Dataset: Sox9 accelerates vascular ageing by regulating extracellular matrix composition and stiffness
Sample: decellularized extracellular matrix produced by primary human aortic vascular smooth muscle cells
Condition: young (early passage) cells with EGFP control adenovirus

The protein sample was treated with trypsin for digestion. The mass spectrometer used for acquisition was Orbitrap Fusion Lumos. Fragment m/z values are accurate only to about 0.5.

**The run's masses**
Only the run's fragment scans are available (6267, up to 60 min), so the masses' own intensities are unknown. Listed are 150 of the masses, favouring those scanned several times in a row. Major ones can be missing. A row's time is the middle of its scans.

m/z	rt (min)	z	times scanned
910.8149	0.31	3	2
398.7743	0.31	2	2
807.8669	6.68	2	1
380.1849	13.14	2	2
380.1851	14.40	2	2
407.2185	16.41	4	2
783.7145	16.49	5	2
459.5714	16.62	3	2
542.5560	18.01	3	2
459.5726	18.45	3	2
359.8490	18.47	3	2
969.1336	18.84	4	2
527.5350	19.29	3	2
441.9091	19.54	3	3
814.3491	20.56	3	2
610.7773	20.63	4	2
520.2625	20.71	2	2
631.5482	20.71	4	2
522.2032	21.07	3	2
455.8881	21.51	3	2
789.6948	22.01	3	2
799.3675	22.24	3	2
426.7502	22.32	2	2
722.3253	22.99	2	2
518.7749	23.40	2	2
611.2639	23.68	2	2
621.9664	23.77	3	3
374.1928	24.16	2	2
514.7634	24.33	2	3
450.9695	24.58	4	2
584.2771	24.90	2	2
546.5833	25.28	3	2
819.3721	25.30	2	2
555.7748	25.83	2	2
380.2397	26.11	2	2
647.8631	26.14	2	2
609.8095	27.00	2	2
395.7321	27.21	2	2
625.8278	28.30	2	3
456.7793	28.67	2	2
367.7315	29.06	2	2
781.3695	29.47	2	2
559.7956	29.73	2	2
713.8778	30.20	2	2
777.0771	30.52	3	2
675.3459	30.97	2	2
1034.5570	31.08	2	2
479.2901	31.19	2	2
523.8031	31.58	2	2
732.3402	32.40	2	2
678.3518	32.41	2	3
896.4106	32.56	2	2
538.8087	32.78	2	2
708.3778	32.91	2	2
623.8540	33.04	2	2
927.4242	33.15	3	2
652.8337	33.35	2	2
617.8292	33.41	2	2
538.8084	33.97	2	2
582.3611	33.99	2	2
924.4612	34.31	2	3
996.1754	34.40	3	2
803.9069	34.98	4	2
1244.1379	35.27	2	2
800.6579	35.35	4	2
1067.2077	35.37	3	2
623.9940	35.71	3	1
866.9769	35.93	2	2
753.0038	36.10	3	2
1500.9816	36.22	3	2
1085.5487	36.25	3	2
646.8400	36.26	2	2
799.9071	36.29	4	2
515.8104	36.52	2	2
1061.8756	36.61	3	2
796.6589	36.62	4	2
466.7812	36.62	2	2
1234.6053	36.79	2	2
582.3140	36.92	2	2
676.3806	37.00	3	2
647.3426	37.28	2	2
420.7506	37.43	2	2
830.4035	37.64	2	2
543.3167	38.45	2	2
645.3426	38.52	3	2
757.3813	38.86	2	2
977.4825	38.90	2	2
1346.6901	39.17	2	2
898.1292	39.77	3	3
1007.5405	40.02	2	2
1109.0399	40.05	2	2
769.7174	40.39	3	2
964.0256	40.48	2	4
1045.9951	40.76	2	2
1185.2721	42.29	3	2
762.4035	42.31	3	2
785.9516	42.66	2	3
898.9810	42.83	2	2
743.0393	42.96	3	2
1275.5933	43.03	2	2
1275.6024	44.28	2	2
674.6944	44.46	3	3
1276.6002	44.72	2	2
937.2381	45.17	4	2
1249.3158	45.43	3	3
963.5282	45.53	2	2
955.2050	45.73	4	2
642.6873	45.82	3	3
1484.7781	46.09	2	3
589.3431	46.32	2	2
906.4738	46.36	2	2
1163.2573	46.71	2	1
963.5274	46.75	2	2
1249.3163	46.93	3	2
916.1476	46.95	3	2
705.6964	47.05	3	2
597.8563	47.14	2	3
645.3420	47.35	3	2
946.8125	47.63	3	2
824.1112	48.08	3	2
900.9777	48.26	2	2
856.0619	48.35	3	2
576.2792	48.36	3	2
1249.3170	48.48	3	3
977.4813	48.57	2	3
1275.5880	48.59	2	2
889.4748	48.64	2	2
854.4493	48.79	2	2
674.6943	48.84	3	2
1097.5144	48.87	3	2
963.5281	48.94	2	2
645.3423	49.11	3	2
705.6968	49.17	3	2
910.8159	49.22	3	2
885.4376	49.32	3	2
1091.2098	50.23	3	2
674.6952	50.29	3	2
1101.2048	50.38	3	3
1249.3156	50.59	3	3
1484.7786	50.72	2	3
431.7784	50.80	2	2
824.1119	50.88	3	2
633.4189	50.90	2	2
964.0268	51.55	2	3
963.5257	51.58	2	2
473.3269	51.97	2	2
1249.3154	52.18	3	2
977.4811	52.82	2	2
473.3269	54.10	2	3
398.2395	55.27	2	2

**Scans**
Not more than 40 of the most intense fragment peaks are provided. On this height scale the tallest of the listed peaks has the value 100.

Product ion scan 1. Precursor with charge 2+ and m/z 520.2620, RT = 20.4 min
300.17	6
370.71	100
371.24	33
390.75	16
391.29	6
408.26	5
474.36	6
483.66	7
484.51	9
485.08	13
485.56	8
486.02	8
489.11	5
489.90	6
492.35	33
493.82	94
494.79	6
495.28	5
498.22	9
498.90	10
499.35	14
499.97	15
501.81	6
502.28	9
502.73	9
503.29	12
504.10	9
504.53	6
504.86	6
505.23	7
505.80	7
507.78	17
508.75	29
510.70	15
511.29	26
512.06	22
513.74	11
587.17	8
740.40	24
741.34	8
Rank 1: EGIPPDQQR [0.75]
Fragment assignments:
mz,ion
740.40,y6
370.71,y6^2
300.17,b3 +EGI
511.29,p-H2O^2
741.34,y6 isotope

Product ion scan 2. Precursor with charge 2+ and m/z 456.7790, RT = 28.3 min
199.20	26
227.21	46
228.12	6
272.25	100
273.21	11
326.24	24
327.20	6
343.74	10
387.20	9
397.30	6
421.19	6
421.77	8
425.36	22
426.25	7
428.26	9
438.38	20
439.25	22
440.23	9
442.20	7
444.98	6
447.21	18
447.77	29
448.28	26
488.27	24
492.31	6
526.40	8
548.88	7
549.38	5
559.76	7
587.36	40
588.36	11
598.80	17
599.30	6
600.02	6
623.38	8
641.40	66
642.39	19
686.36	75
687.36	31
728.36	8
Rank 1: LLVVTDPR [0.99]
Fragment assignments:
mz,ion
272.25,y2 +PR
387.20,y3 +D
488.27,y4 +T
587.36,y5 +V
686.36,y6 +V
343.74,y6^2
227.21,b2 +LL
326.24,b3 +V
425.36,b4 +V
526.40,b5 +T
641.40,b6 +D
623.38,b6-H2O
199.20,a2
397.30,a4
447.77,p-H2O^2
426.25,b4 isotope
588.36,y5 isotope
642.39,b6 isotope
687.36,y6 isotope

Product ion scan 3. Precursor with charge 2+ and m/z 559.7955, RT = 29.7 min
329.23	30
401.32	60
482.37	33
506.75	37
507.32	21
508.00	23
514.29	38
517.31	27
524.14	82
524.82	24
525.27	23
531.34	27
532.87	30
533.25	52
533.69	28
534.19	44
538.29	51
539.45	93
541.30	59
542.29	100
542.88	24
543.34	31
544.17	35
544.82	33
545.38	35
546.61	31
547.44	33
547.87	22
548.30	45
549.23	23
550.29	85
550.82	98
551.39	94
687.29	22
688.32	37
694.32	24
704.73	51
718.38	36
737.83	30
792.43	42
Rank 1: GVAVDYLPER [0.90]
Fragment assignments:
mz,ion
401.32,y3 +PER
514.29,y4 +L
792.43,y6 +DY
531.34,y9^2 +VAV
718.38,b7
550.82,p-H2O^2

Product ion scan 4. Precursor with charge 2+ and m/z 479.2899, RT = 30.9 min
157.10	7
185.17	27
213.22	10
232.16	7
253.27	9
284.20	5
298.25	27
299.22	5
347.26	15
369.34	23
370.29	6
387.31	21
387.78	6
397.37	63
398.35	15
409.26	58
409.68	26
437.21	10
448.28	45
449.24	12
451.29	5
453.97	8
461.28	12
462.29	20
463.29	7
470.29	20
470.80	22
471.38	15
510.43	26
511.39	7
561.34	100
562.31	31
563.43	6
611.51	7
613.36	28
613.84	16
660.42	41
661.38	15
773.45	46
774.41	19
Rank 1: IALVITDGR [0.99]
Fragment assignments:
mz,ion
232.16,y2 +GR
347.26,y3 +D
448.28,y4 +T
561.34,y5 +I
660.42,y6 +V
773.45,y7 +L
387.31,y7^2
185.17,b2 +IA
298.25,b3 +L
397.37,b4 +V
510.43,b5 +I
611.51,b6 +T
369.34,a4
470.29,p-H2O^2
398.35,b4 isotope
449.24,y4 isotope
511.39,b5 isotope
562.31,y5 isotope
661.38,y6 isotope
774.41,y7 isotope

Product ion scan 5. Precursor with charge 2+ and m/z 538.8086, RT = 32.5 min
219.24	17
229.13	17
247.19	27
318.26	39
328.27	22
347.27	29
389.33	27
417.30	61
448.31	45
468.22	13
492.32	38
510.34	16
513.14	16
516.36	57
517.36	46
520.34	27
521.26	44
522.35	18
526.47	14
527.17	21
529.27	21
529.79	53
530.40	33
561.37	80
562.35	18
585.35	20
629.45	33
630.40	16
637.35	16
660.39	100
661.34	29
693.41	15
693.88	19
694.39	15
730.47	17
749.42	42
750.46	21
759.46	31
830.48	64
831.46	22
Rank 1: VFAVVITDGR [0.99]
Fragment assignments:
mz,ion
347.27,y3 +DGR
448.31,y4 +T
561.37,y5 +I
660.39,y6 +V
759.46,y7 +V
830.48,y8 +A
247.19,b2 +VF
318.26,b3 +A
417.30,b4 +V
516.36,b5 +V
629.45,b6 +I
730.47,b7 +T
229.13,b2-H2O
219.24,a2
389.33,a4
529.79,p-H2O^2
562.35,y5 isotope
630.40,b6 isotope
661.34,y6 isotope
831.46,y8 isotope

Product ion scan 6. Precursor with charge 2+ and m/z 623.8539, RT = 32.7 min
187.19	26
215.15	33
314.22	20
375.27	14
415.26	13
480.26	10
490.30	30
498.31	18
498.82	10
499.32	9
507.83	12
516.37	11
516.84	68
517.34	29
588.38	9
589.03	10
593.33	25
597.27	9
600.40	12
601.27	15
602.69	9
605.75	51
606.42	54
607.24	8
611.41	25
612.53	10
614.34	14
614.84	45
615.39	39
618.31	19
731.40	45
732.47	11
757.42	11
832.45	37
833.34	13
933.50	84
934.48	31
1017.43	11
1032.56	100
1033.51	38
Rank 1: TIVTTLQDSIR [0.99]
Fragment assignments:
mz,ion
375.27,y3 +SIR
490.30,y4 +D
618.31,y5 +Q
731.40,y6 +L
832.45,y7 +T
933.50,y8 +T
1032.56,y9 +V
516.84,y9^2
215.15,b2 +TI
314.22,b3 +V
415.26,b4 +T
516.37,b5 +T
757.42,b7 +LQ
600.40,y5-H2O
601.27,y5-NH3
507.83,y9-H2O^2
498.31,b5-H2O
611.41,b6-H2O
187.19,a2
614.84,p-H2O^2
612.53,b6-H2O isotope
732.47,y6 isotope
833.34,y7 isotope
934.48,y8 isotope
1033.51,y9 isotope

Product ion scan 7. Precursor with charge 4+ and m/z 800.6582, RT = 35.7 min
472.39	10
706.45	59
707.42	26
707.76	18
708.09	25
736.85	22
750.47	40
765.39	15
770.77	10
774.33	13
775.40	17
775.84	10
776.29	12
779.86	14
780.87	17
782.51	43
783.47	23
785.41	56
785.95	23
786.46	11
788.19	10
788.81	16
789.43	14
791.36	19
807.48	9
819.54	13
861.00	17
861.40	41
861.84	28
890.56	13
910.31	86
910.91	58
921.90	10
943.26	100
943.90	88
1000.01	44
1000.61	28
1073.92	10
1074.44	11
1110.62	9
Rank 1: TTGIVM(+15.99)DSGDGVTHTVPIYEGYALPHAILR [0.90]
Fragment assignments:
mz,ion
706.45,y6
819.54,y7 +L
890.56,y8 +A
1110.62,y10 +GY
861.40,y24^3
943.26,y26^3 +VM(+15.99)
1000.01,y28^3 +GI
1074.44,b21^2
785.41,b16-H2O^2
472.39,y4 or b5
910.31,y25^3 or b26^3
707.42,y6 isotope

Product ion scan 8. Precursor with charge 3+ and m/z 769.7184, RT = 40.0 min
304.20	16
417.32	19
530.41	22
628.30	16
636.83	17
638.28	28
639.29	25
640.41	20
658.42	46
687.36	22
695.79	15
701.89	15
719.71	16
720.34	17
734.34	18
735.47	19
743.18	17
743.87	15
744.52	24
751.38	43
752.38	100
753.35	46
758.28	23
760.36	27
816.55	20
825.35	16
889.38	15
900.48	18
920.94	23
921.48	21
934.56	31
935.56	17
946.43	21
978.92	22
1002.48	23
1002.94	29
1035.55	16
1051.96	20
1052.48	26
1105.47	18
Rank 1: GFFDPNTHENLTYLQLLER [0.99]
Fragment assignments:
mz,ion
304.20,y2 +ER
417.32,y3 +L
530.41,y4 +L
658.42,y5 +Q
934.56,y7 +YL
1035.55,y8 +T
920.94,y15^2
978.92,y16^2 +D
1052.48,y17^2 +F
701.89,y17^3
636.83,b11^2
687.36,b12^2 +T
825.35,b14^2 +YL
889.38,b15^2 +Q
946.43,b16^2 +L
1002.94,b17^2 +L
816.55,b14-H2O^2
935.56,y7 isotope

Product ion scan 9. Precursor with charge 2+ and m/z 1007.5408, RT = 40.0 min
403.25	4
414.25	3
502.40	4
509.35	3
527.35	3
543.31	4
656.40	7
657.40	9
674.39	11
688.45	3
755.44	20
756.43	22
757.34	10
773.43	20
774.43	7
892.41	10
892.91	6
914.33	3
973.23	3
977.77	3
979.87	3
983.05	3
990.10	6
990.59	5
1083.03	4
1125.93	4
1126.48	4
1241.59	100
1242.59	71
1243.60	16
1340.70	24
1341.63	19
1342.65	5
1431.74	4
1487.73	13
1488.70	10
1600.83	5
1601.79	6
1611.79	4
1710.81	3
Rank 1: NTVVLFVPQQEAWVVER [0.99]
Fragment assignments:
mz,ion
403.25,y3 +VER
502.40,y4 +V
688.45,y5 +W
1241.59,y10
1340.70,y11 +V
1487.73,y12 +F
1600.83,y13 +L
414.25,b4
527.35,b5 +L
674.39,b6 +F
773.43,b7 +V
1611.79,b14
1710.81,b15 +V
509.35,b5-H2O
656.40,b6-H2O
657.40,b6-NH3
755.44,b7-H2O
756.43,b7-NH3
757.34,b7-NH3 isotope
774.43,b7 isotope
1242.59,y10 isotope
1341.63,y11 isotope
1488.70,y12 isotope
1601.79,y13 isotope

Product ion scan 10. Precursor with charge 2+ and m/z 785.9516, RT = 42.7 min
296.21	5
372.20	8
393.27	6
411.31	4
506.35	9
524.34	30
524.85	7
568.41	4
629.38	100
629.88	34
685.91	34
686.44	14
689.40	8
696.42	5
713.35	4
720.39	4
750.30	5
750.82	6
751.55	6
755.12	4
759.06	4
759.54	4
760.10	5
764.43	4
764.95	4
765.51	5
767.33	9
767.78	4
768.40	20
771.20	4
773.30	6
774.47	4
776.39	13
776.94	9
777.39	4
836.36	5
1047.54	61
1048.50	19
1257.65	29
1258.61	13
Rank 1: ISLPLPNFSSLNLR [0.90]
Fragment assignments:
mz,ion
689.40,y6
836.36,y7 +F
1047.54,y9 +PN
1257.65,y11 +PL
629.38,y11^2
685.91,y12^2 +L
411.31,b4
524.34,b5 +L
296.21,b3-H2O
393.27,b4-H2O
506.35,b5-H2O
776.94,p-H2O^2
1048.50,y9 isotope
1258.61,y11 isotope

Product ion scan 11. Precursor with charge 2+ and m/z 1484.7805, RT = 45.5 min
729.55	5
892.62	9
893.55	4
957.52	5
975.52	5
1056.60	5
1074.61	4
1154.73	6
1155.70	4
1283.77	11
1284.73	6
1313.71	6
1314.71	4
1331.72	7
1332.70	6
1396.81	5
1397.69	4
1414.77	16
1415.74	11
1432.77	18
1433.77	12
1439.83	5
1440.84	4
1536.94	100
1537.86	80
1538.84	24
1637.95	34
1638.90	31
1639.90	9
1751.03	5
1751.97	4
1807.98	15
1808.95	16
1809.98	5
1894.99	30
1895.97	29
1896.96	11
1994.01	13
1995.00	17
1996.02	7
Rank 1: EVTSDSGSIVVSGLTPGVEYVYTIQVLR [0.90]
Fragment assignments:
mz,ion
729.55,y6
892.62,y7 +Y
1154.73,y9 +YV
1283.77,y10 +E
1439.83,y12 +GV
1536.94,y13 +P
1637.95,y14 +T
1751.03,y15 +L
1807.98,y16 +G
1894.99,y17 +S
1994.01,y18 +V
975.52,b10
1074.61,b11 +V
1331.72,b14 +SGL
1432.77,b15 +T
957.52,b10-H2O
1056.60,b11-H2O
1313.71,b14-H2O
1414.77,b15-H2O
893.55,y7 isotope
1155.70,y9 isotope
1284.73,y10 isotope
1332.70,b14 isotope
1415.74,b15-H2O isotope
1433.77,b15 isotope
1440.84,y12 isotope
1537.86,y13 isotope
1638.90,y14 isotope
1751.97,y15 isotope
1808.95,y16 isotope
1895.97,y17 isotope
1995.00,y18 isotope

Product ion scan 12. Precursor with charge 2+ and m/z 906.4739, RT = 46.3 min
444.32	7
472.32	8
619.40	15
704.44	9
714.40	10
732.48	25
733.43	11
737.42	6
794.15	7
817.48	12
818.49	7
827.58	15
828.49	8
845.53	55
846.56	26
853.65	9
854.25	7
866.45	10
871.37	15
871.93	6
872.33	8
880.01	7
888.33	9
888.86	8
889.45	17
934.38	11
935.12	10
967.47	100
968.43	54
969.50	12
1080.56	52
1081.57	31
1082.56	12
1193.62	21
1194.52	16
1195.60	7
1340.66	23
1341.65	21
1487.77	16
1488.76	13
Rank 1: GPGLFFILPC(+57.02)TDSFIK [0.90]
Fragment assignments:
mz,ion
967.47,y8
1080.56,y9 +L
1193.62,y10 +I
1340.66,y11 +F
1487.77,y12 +F
472.32,b5
619.40,b6 +F
732.48,b7 +I
845.53,b8 +L
714.40,b7-H2O
827.58,b8-H2O
444.32,a5
704.44,a7
817.48,a8
733.43,b7 isotope
846.56,b8 isotope
968.43,y8 isotope
1081.57,y9 isotope
1194.52,y10 isotope
1341.65,y11 isotope
1488.76,y12 isotope

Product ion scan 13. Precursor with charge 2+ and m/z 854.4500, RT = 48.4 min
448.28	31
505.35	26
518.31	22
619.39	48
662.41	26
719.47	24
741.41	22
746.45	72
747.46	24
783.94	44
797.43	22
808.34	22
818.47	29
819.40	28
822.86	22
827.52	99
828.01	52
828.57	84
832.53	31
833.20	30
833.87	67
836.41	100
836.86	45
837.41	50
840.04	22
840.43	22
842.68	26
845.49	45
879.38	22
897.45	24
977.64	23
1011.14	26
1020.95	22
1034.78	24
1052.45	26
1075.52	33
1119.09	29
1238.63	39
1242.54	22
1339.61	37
Rank 1: VAVVTYNNEVTTEIR [0.90]
Fragment assignments:
mz,ion
518.31,y4
619.39,y5 +T
1075.52,y9
1238.63,y10 +Y
1339.61,y11 +T
845.49,p-H2O^2

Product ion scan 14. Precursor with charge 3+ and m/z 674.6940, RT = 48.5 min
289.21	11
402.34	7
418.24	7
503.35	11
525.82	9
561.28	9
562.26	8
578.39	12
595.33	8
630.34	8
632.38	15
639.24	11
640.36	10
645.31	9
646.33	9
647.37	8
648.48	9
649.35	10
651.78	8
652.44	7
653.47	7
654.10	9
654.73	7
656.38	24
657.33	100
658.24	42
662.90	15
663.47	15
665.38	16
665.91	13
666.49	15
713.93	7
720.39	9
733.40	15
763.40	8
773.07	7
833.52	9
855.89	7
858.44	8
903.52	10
Rank 1: FSMLVAAIQSAGLTETLNR [0.99]
Fragment assignments:
mz,ion
289.21,y2 +NR
402.34,y3 +L
503.35,y4 +T
632.38,y5 +E
733.40,y6 +T
903.52,y8 +GL
595.33,y11^2 +QSA
651.78,y12^2 +I
578.39,b5
649.35,b6 +A
720.39,b7 +A
833.52,b8 +I
645.31,b13^2
713.93,y14-H2O^2
858.44,b17-H2O^2

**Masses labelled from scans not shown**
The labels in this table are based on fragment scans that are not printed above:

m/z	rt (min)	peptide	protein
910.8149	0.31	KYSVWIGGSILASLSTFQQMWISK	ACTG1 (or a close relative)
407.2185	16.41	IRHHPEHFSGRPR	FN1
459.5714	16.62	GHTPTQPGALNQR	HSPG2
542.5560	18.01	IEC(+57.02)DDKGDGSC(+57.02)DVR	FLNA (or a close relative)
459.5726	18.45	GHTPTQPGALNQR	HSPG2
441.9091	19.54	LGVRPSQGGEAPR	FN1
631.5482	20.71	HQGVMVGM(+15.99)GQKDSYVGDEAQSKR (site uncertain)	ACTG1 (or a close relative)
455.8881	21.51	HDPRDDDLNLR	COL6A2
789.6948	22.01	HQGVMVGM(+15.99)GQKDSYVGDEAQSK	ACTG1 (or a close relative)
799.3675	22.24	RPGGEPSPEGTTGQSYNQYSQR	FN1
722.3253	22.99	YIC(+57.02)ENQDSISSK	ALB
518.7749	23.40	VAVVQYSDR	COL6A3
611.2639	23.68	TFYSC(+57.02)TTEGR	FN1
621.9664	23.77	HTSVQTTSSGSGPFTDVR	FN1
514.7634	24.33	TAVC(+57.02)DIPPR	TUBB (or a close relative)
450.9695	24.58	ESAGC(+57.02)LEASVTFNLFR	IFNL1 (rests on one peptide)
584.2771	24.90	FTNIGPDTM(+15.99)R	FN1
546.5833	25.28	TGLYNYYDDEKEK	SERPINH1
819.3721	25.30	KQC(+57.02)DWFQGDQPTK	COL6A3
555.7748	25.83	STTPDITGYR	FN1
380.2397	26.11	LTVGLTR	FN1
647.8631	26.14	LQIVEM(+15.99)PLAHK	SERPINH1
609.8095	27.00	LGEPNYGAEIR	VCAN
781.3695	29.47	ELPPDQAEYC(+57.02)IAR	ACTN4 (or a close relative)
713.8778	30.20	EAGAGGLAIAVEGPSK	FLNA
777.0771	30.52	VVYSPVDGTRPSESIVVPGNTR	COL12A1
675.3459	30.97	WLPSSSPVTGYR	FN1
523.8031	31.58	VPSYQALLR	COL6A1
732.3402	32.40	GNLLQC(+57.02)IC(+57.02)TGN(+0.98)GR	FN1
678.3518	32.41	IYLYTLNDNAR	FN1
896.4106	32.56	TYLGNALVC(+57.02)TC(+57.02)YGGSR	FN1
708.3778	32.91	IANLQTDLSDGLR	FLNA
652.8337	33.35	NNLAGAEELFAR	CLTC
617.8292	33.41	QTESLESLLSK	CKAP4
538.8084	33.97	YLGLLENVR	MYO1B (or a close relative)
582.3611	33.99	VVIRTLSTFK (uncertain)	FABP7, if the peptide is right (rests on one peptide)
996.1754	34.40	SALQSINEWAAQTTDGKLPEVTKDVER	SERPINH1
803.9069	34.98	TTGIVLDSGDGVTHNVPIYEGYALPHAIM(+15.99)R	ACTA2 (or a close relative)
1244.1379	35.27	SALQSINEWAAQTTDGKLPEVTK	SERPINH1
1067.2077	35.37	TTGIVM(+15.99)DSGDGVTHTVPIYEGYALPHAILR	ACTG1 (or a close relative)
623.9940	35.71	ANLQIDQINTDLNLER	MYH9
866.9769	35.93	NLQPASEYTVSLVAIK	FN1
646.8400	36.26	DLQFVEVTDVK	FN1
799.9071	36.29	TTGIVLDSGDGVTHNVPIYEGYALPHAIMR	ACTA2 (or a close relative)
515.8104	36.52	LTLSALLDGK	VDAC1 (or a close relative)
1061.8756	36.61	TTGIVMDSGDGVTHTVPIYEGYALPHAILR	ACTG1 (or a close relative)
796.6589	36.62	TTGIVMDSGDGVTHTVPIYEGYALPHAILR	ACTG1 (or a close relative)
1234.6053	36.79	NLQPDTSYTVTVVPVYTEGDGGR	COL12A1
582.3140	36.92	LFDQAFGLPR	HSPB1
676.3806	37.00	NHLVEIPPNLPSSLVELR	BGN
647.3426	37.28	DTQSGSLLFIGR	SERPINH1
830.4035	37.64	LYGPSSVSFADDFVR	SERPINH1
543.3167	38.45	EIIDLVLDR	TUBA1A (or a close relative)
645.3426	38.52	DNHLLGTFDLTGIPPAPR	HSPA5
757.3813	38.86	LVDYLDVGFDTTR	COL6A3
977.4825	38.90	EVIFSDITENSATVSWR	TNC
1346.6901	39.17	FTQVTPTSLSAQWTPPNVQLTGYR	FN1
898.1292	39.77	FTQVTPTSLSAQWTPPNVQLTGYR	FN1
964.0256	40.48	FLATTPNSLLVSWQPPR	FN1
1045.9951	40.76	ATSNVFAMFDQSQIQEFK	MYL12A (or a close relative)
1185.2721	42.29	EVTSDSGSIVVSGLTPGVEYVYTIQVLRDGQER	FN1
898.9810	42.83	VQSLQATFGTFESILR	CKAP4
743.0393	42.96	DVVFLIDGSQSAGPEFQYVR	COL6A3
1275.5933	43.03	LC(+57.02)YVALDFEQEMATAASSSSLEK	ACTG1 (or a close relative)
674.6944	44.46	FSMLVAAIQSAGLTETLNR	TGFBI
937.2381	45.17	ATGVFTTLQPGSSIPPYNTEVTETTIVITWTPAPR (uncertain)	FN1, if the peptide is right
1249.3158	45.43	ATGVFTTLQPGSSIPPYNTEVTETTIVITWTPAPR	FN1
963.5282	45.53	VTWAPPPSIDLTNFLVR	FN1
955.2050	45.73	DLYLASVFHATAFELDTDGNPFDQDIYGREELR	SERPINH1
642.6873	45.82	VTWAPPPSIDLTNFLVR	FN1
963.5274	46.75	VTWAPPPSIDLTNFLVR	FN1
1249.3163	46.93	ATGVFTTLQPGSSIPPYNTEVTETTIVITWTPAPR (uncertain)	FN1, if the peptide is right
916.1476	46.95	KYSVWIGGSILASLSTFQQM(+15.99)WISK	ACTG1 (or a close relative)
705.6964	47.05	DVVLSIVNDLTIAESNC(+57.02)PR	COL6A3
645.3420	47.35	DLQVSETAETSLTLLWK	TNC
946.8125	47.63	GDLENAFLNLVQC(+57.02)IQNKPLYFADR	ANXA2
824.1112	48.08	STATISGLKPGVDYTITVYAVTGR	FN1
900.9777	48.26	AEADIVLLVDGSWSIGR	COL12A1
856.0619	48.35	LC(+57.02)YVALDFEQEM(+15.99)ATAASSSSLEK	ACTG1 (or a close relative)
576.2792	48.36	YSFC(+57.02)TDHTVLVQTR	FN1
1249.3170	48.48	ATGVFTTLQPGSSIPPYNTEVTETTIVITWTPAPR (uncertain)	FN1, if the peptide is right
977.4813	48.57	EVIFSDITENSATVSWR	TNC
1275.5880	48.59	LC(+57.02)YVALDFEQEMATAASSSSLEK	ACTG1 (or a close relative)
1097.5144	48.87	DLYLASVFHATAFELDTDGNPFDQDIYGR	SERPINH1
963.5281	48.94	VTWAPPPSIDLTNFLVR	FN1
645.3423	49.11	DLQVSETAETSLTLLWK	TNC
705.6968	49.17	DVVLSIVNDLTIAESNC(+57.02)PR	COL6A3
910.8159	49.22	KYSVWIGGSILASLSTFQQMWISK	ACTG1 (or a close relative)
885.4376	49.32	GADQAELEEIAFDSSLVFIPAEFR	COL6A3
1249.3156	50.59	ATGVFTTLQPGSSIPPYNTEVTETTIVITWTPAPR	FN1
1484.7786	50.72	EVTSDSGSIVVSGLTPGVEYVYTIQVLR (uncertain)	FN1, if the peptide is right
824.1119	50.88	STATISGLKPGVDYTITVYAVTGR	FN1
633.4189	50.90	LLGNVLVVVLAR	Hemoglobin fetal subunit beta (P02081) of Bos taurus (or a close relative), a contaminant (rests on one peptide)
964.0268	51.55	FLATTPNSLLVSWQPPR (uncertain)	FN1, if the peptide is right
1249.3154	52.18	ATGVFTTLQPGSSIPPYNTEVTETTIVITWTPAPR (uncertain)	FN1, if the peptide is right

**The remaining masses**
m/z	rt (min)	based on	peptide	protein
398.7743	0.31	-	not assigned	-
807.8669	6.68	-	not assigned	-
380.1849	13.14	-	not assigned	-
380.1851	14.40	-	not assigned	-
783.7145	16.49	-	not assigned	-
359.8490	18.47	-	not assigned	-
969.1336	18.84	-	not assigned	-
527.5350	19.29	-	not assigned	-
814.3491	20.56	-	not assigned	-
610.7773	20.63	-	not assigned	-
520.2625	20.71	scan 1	EGIPPDQQR (uncertain)	UBA52 (or a close relative), if the peptide is right
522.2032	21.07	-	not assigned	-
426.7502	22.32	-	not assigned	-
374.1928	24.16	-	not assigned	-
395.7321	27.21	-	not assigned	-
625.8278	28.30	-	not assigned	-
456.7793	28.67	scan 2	LLVVTDPR	RPSA2 (or a close relative)
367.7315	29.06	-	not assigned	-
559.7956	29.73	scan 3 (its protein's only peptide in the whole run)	GVAVDYLPER	P4HA1 (rests on one peptide)
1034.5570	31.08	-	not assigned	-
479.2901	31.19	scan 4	IALVITDGR	COL6A1
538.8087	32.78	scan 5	VFAVVITDGR	COL6A2
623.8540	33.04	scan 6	TIVTTLQDSIR	THBS1
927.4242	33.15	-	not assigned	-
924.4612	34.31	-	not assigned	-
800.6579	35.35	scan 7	TTGIVM(+15.99)DSGDGVTHTVPIYEGYALPHAILR	ACTG1 (or a close relative)
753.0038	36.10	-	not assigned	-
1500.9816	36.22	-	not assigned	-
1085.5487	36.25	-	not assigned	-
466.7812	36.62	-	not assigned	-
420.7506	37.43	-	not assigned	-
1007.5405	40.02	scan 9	NTVVLFVPQQEAWVVER	STOML2
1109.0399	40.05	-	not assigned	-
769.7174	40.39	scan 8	GFFDPNTHENLTYLQLLER	PLEC (or a close relative)
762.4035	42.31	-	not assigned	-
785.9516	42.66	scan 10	ISLPLPNFSSLNLR	VIM
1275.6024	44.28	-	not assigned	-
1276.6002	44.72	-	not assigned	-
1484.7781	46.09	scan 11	EVTSDSGSIVVSGLTPGVEYVYTIQVLR	FN1
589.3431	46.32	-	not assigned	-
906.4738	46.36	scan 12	GPGLFFILPC(+57.02)TDSFIK	STOM
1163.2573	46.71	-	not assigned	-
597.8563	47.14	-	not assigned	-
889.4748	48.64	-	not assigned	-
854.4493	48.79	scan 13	VAVVTYNNEVTTEIR	COL6A3
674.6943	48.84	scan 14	FSMLVAAIQSAGLTETLNR	TGFBI
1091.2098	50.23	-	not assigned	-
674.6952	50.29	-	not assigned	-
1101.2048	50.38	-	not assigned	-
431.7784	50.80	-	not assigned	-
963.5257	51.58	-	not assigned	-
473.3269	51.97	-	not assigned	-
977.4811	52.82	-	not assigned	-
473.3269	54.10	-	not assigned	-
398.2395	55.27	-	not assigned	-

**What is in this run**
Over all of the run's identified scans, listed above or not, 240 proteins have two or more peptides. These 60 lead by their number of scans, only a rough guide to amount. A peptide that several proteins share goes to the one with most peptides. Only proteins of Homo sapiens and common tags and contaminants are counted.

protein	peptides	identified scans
Fibronectin (FN1, P02751)	108	344
Collagen alpha-3(VI) chain (COL6A3, P12111)	129	203
Myosin-9 (MYH9, P35579)	120	198
Collagen alpha-1(XII) chain (COL12A1, Q99715)	100	139
Actin, cytoplasmic 2 (ACTG1, P63261)	35	134
Basement membrane-specific heparan sulfate proteoglycan core protein (HSPG2, P98160)	97	133
Filamin-A (FLNA, P21333)	89	125
Tenascin (TNC, P24821)	71	116
Plectin (PLEC, Q15149)	80	85
Vimentin (VIM, P08670)	44	78
Transforming growth factor-beta-induced protein ig-h3 (TGFBI, Q15582)	26	68
Thrombospondin-1 (THBS1, P07996)	41	61
Serpin H1 (SERPINH1, P50454)	23	51
Collagen alpha-1(VI) chain (COL6A1, P12109)	22	47
Fibrillin-1 (FBN1, P35555)	39	46
Myosin-10 (MYH10, P35580)	39	45
Alpha-actinin-4 (ACTN4, O43707)	36	45
EMILIN-1 (EMILIN1, Q9Y6C2)	31	43
Cytoskeleton-associated protein 4 (CKAP4, Q07065)	27	40
Actin, aortic smooth muscle (ACTA2, P62736) (or a close relative)	13	31
Endoplasmic reticulum chaperone BiP (HSPA5, P11021)	23	30
Collagen alpha-2(VI) chain (COL6A2, P12110)	22	30
Prelamin-A/C (LMNA, P02545)	25	29
Tubulin beta chain (TUBB, P07437)	19	29
Protein-glutamine gamma-glutamyltransferase 2 (TGM2, P21980)	21	27
Clathrin heavy chain 1 (CLTC, Q00610)	23	25
Periostin (POSTN, Q15063)	21	25
Talin-1 (TLN1, Q9Y490)	20	25
5'-nucleotidase (NT5E, P21589)	19	25
ATP synthase F(1) complex subunit beta, mitochondrial (ATP5F1B, P06576)	18	25
Tropomyosin alpha-4 chain (TPM4, P67936)	17	25
Albumin (ALB, P02768)	23	24
Versican core protein (VCAN, P13611)	20	24
Alpha-actinin-1 (ACTN1, P12814)	17	24
ATP synthase F(1) complex subunit alpha, mitochondrial (ATP5F1A, P25705)	18	23
Protein disulfide-isomerase (P4HB, P07237)	17	23
Ribosome-binding protein 1 (RRBP1, Q9P2E9)	19	22
Tubulin alpha-1A chain (TUBA1A, Q71U36) (or a close relative)	15	22
Filamin-C (FLNC, Q14315)	19	21
Major vault protein (MVP, Q14764)	16	20
Non-selective voltage-gated ion channel VDAC1 (VDAC1, P21796)	14	19
Nidogen-2 (NID2, Q14112)	16	18
Pyruvate kinase PKM (PKM, P14618)	15	18
Laminin subunit gamma-1 (LAMC1, P11047)	15	18
Laminin subunit beta-1 (LAMB1, P07942)	16	17
Annexin A2 (ANXA2, P07355)	14	17
Collagen alpha-2(IV) chain (COL4A2, P08572)	12	17
Heat shock cognate 71 kDa protein (HSPA8, P11142)	12	17
Biglycan (BGN, P21810)	12	17
Collagen alpha-1(I) chain (COL1A1, P02452)	16	16
Endoplasmin (HSP90B1, P14625)	15	16
Filamin-B (FLNB, O75369)	15	16
Keratin, type I cytoskeletal 10 (KRT10, P13645), a common contaminant	14	16
Laminin subunit alpha-4 (LAMA4, Q16363)	13	15
Aminopeptidase N (ANPEP, P15144)	13	15
Peroxidasin homolog (PXDN, Q92626)	14	14
Heat shock protein beta-1 (HSPB1, P04792)	10	14
Glyceraldehyde-3-phosphate dehydrogenase (GAPDH, P04406)	9	14
Neutral alpha-glucosidase AB (GANAB, Q14697)	13	13
Vinculin (VCL, P18206)	12	13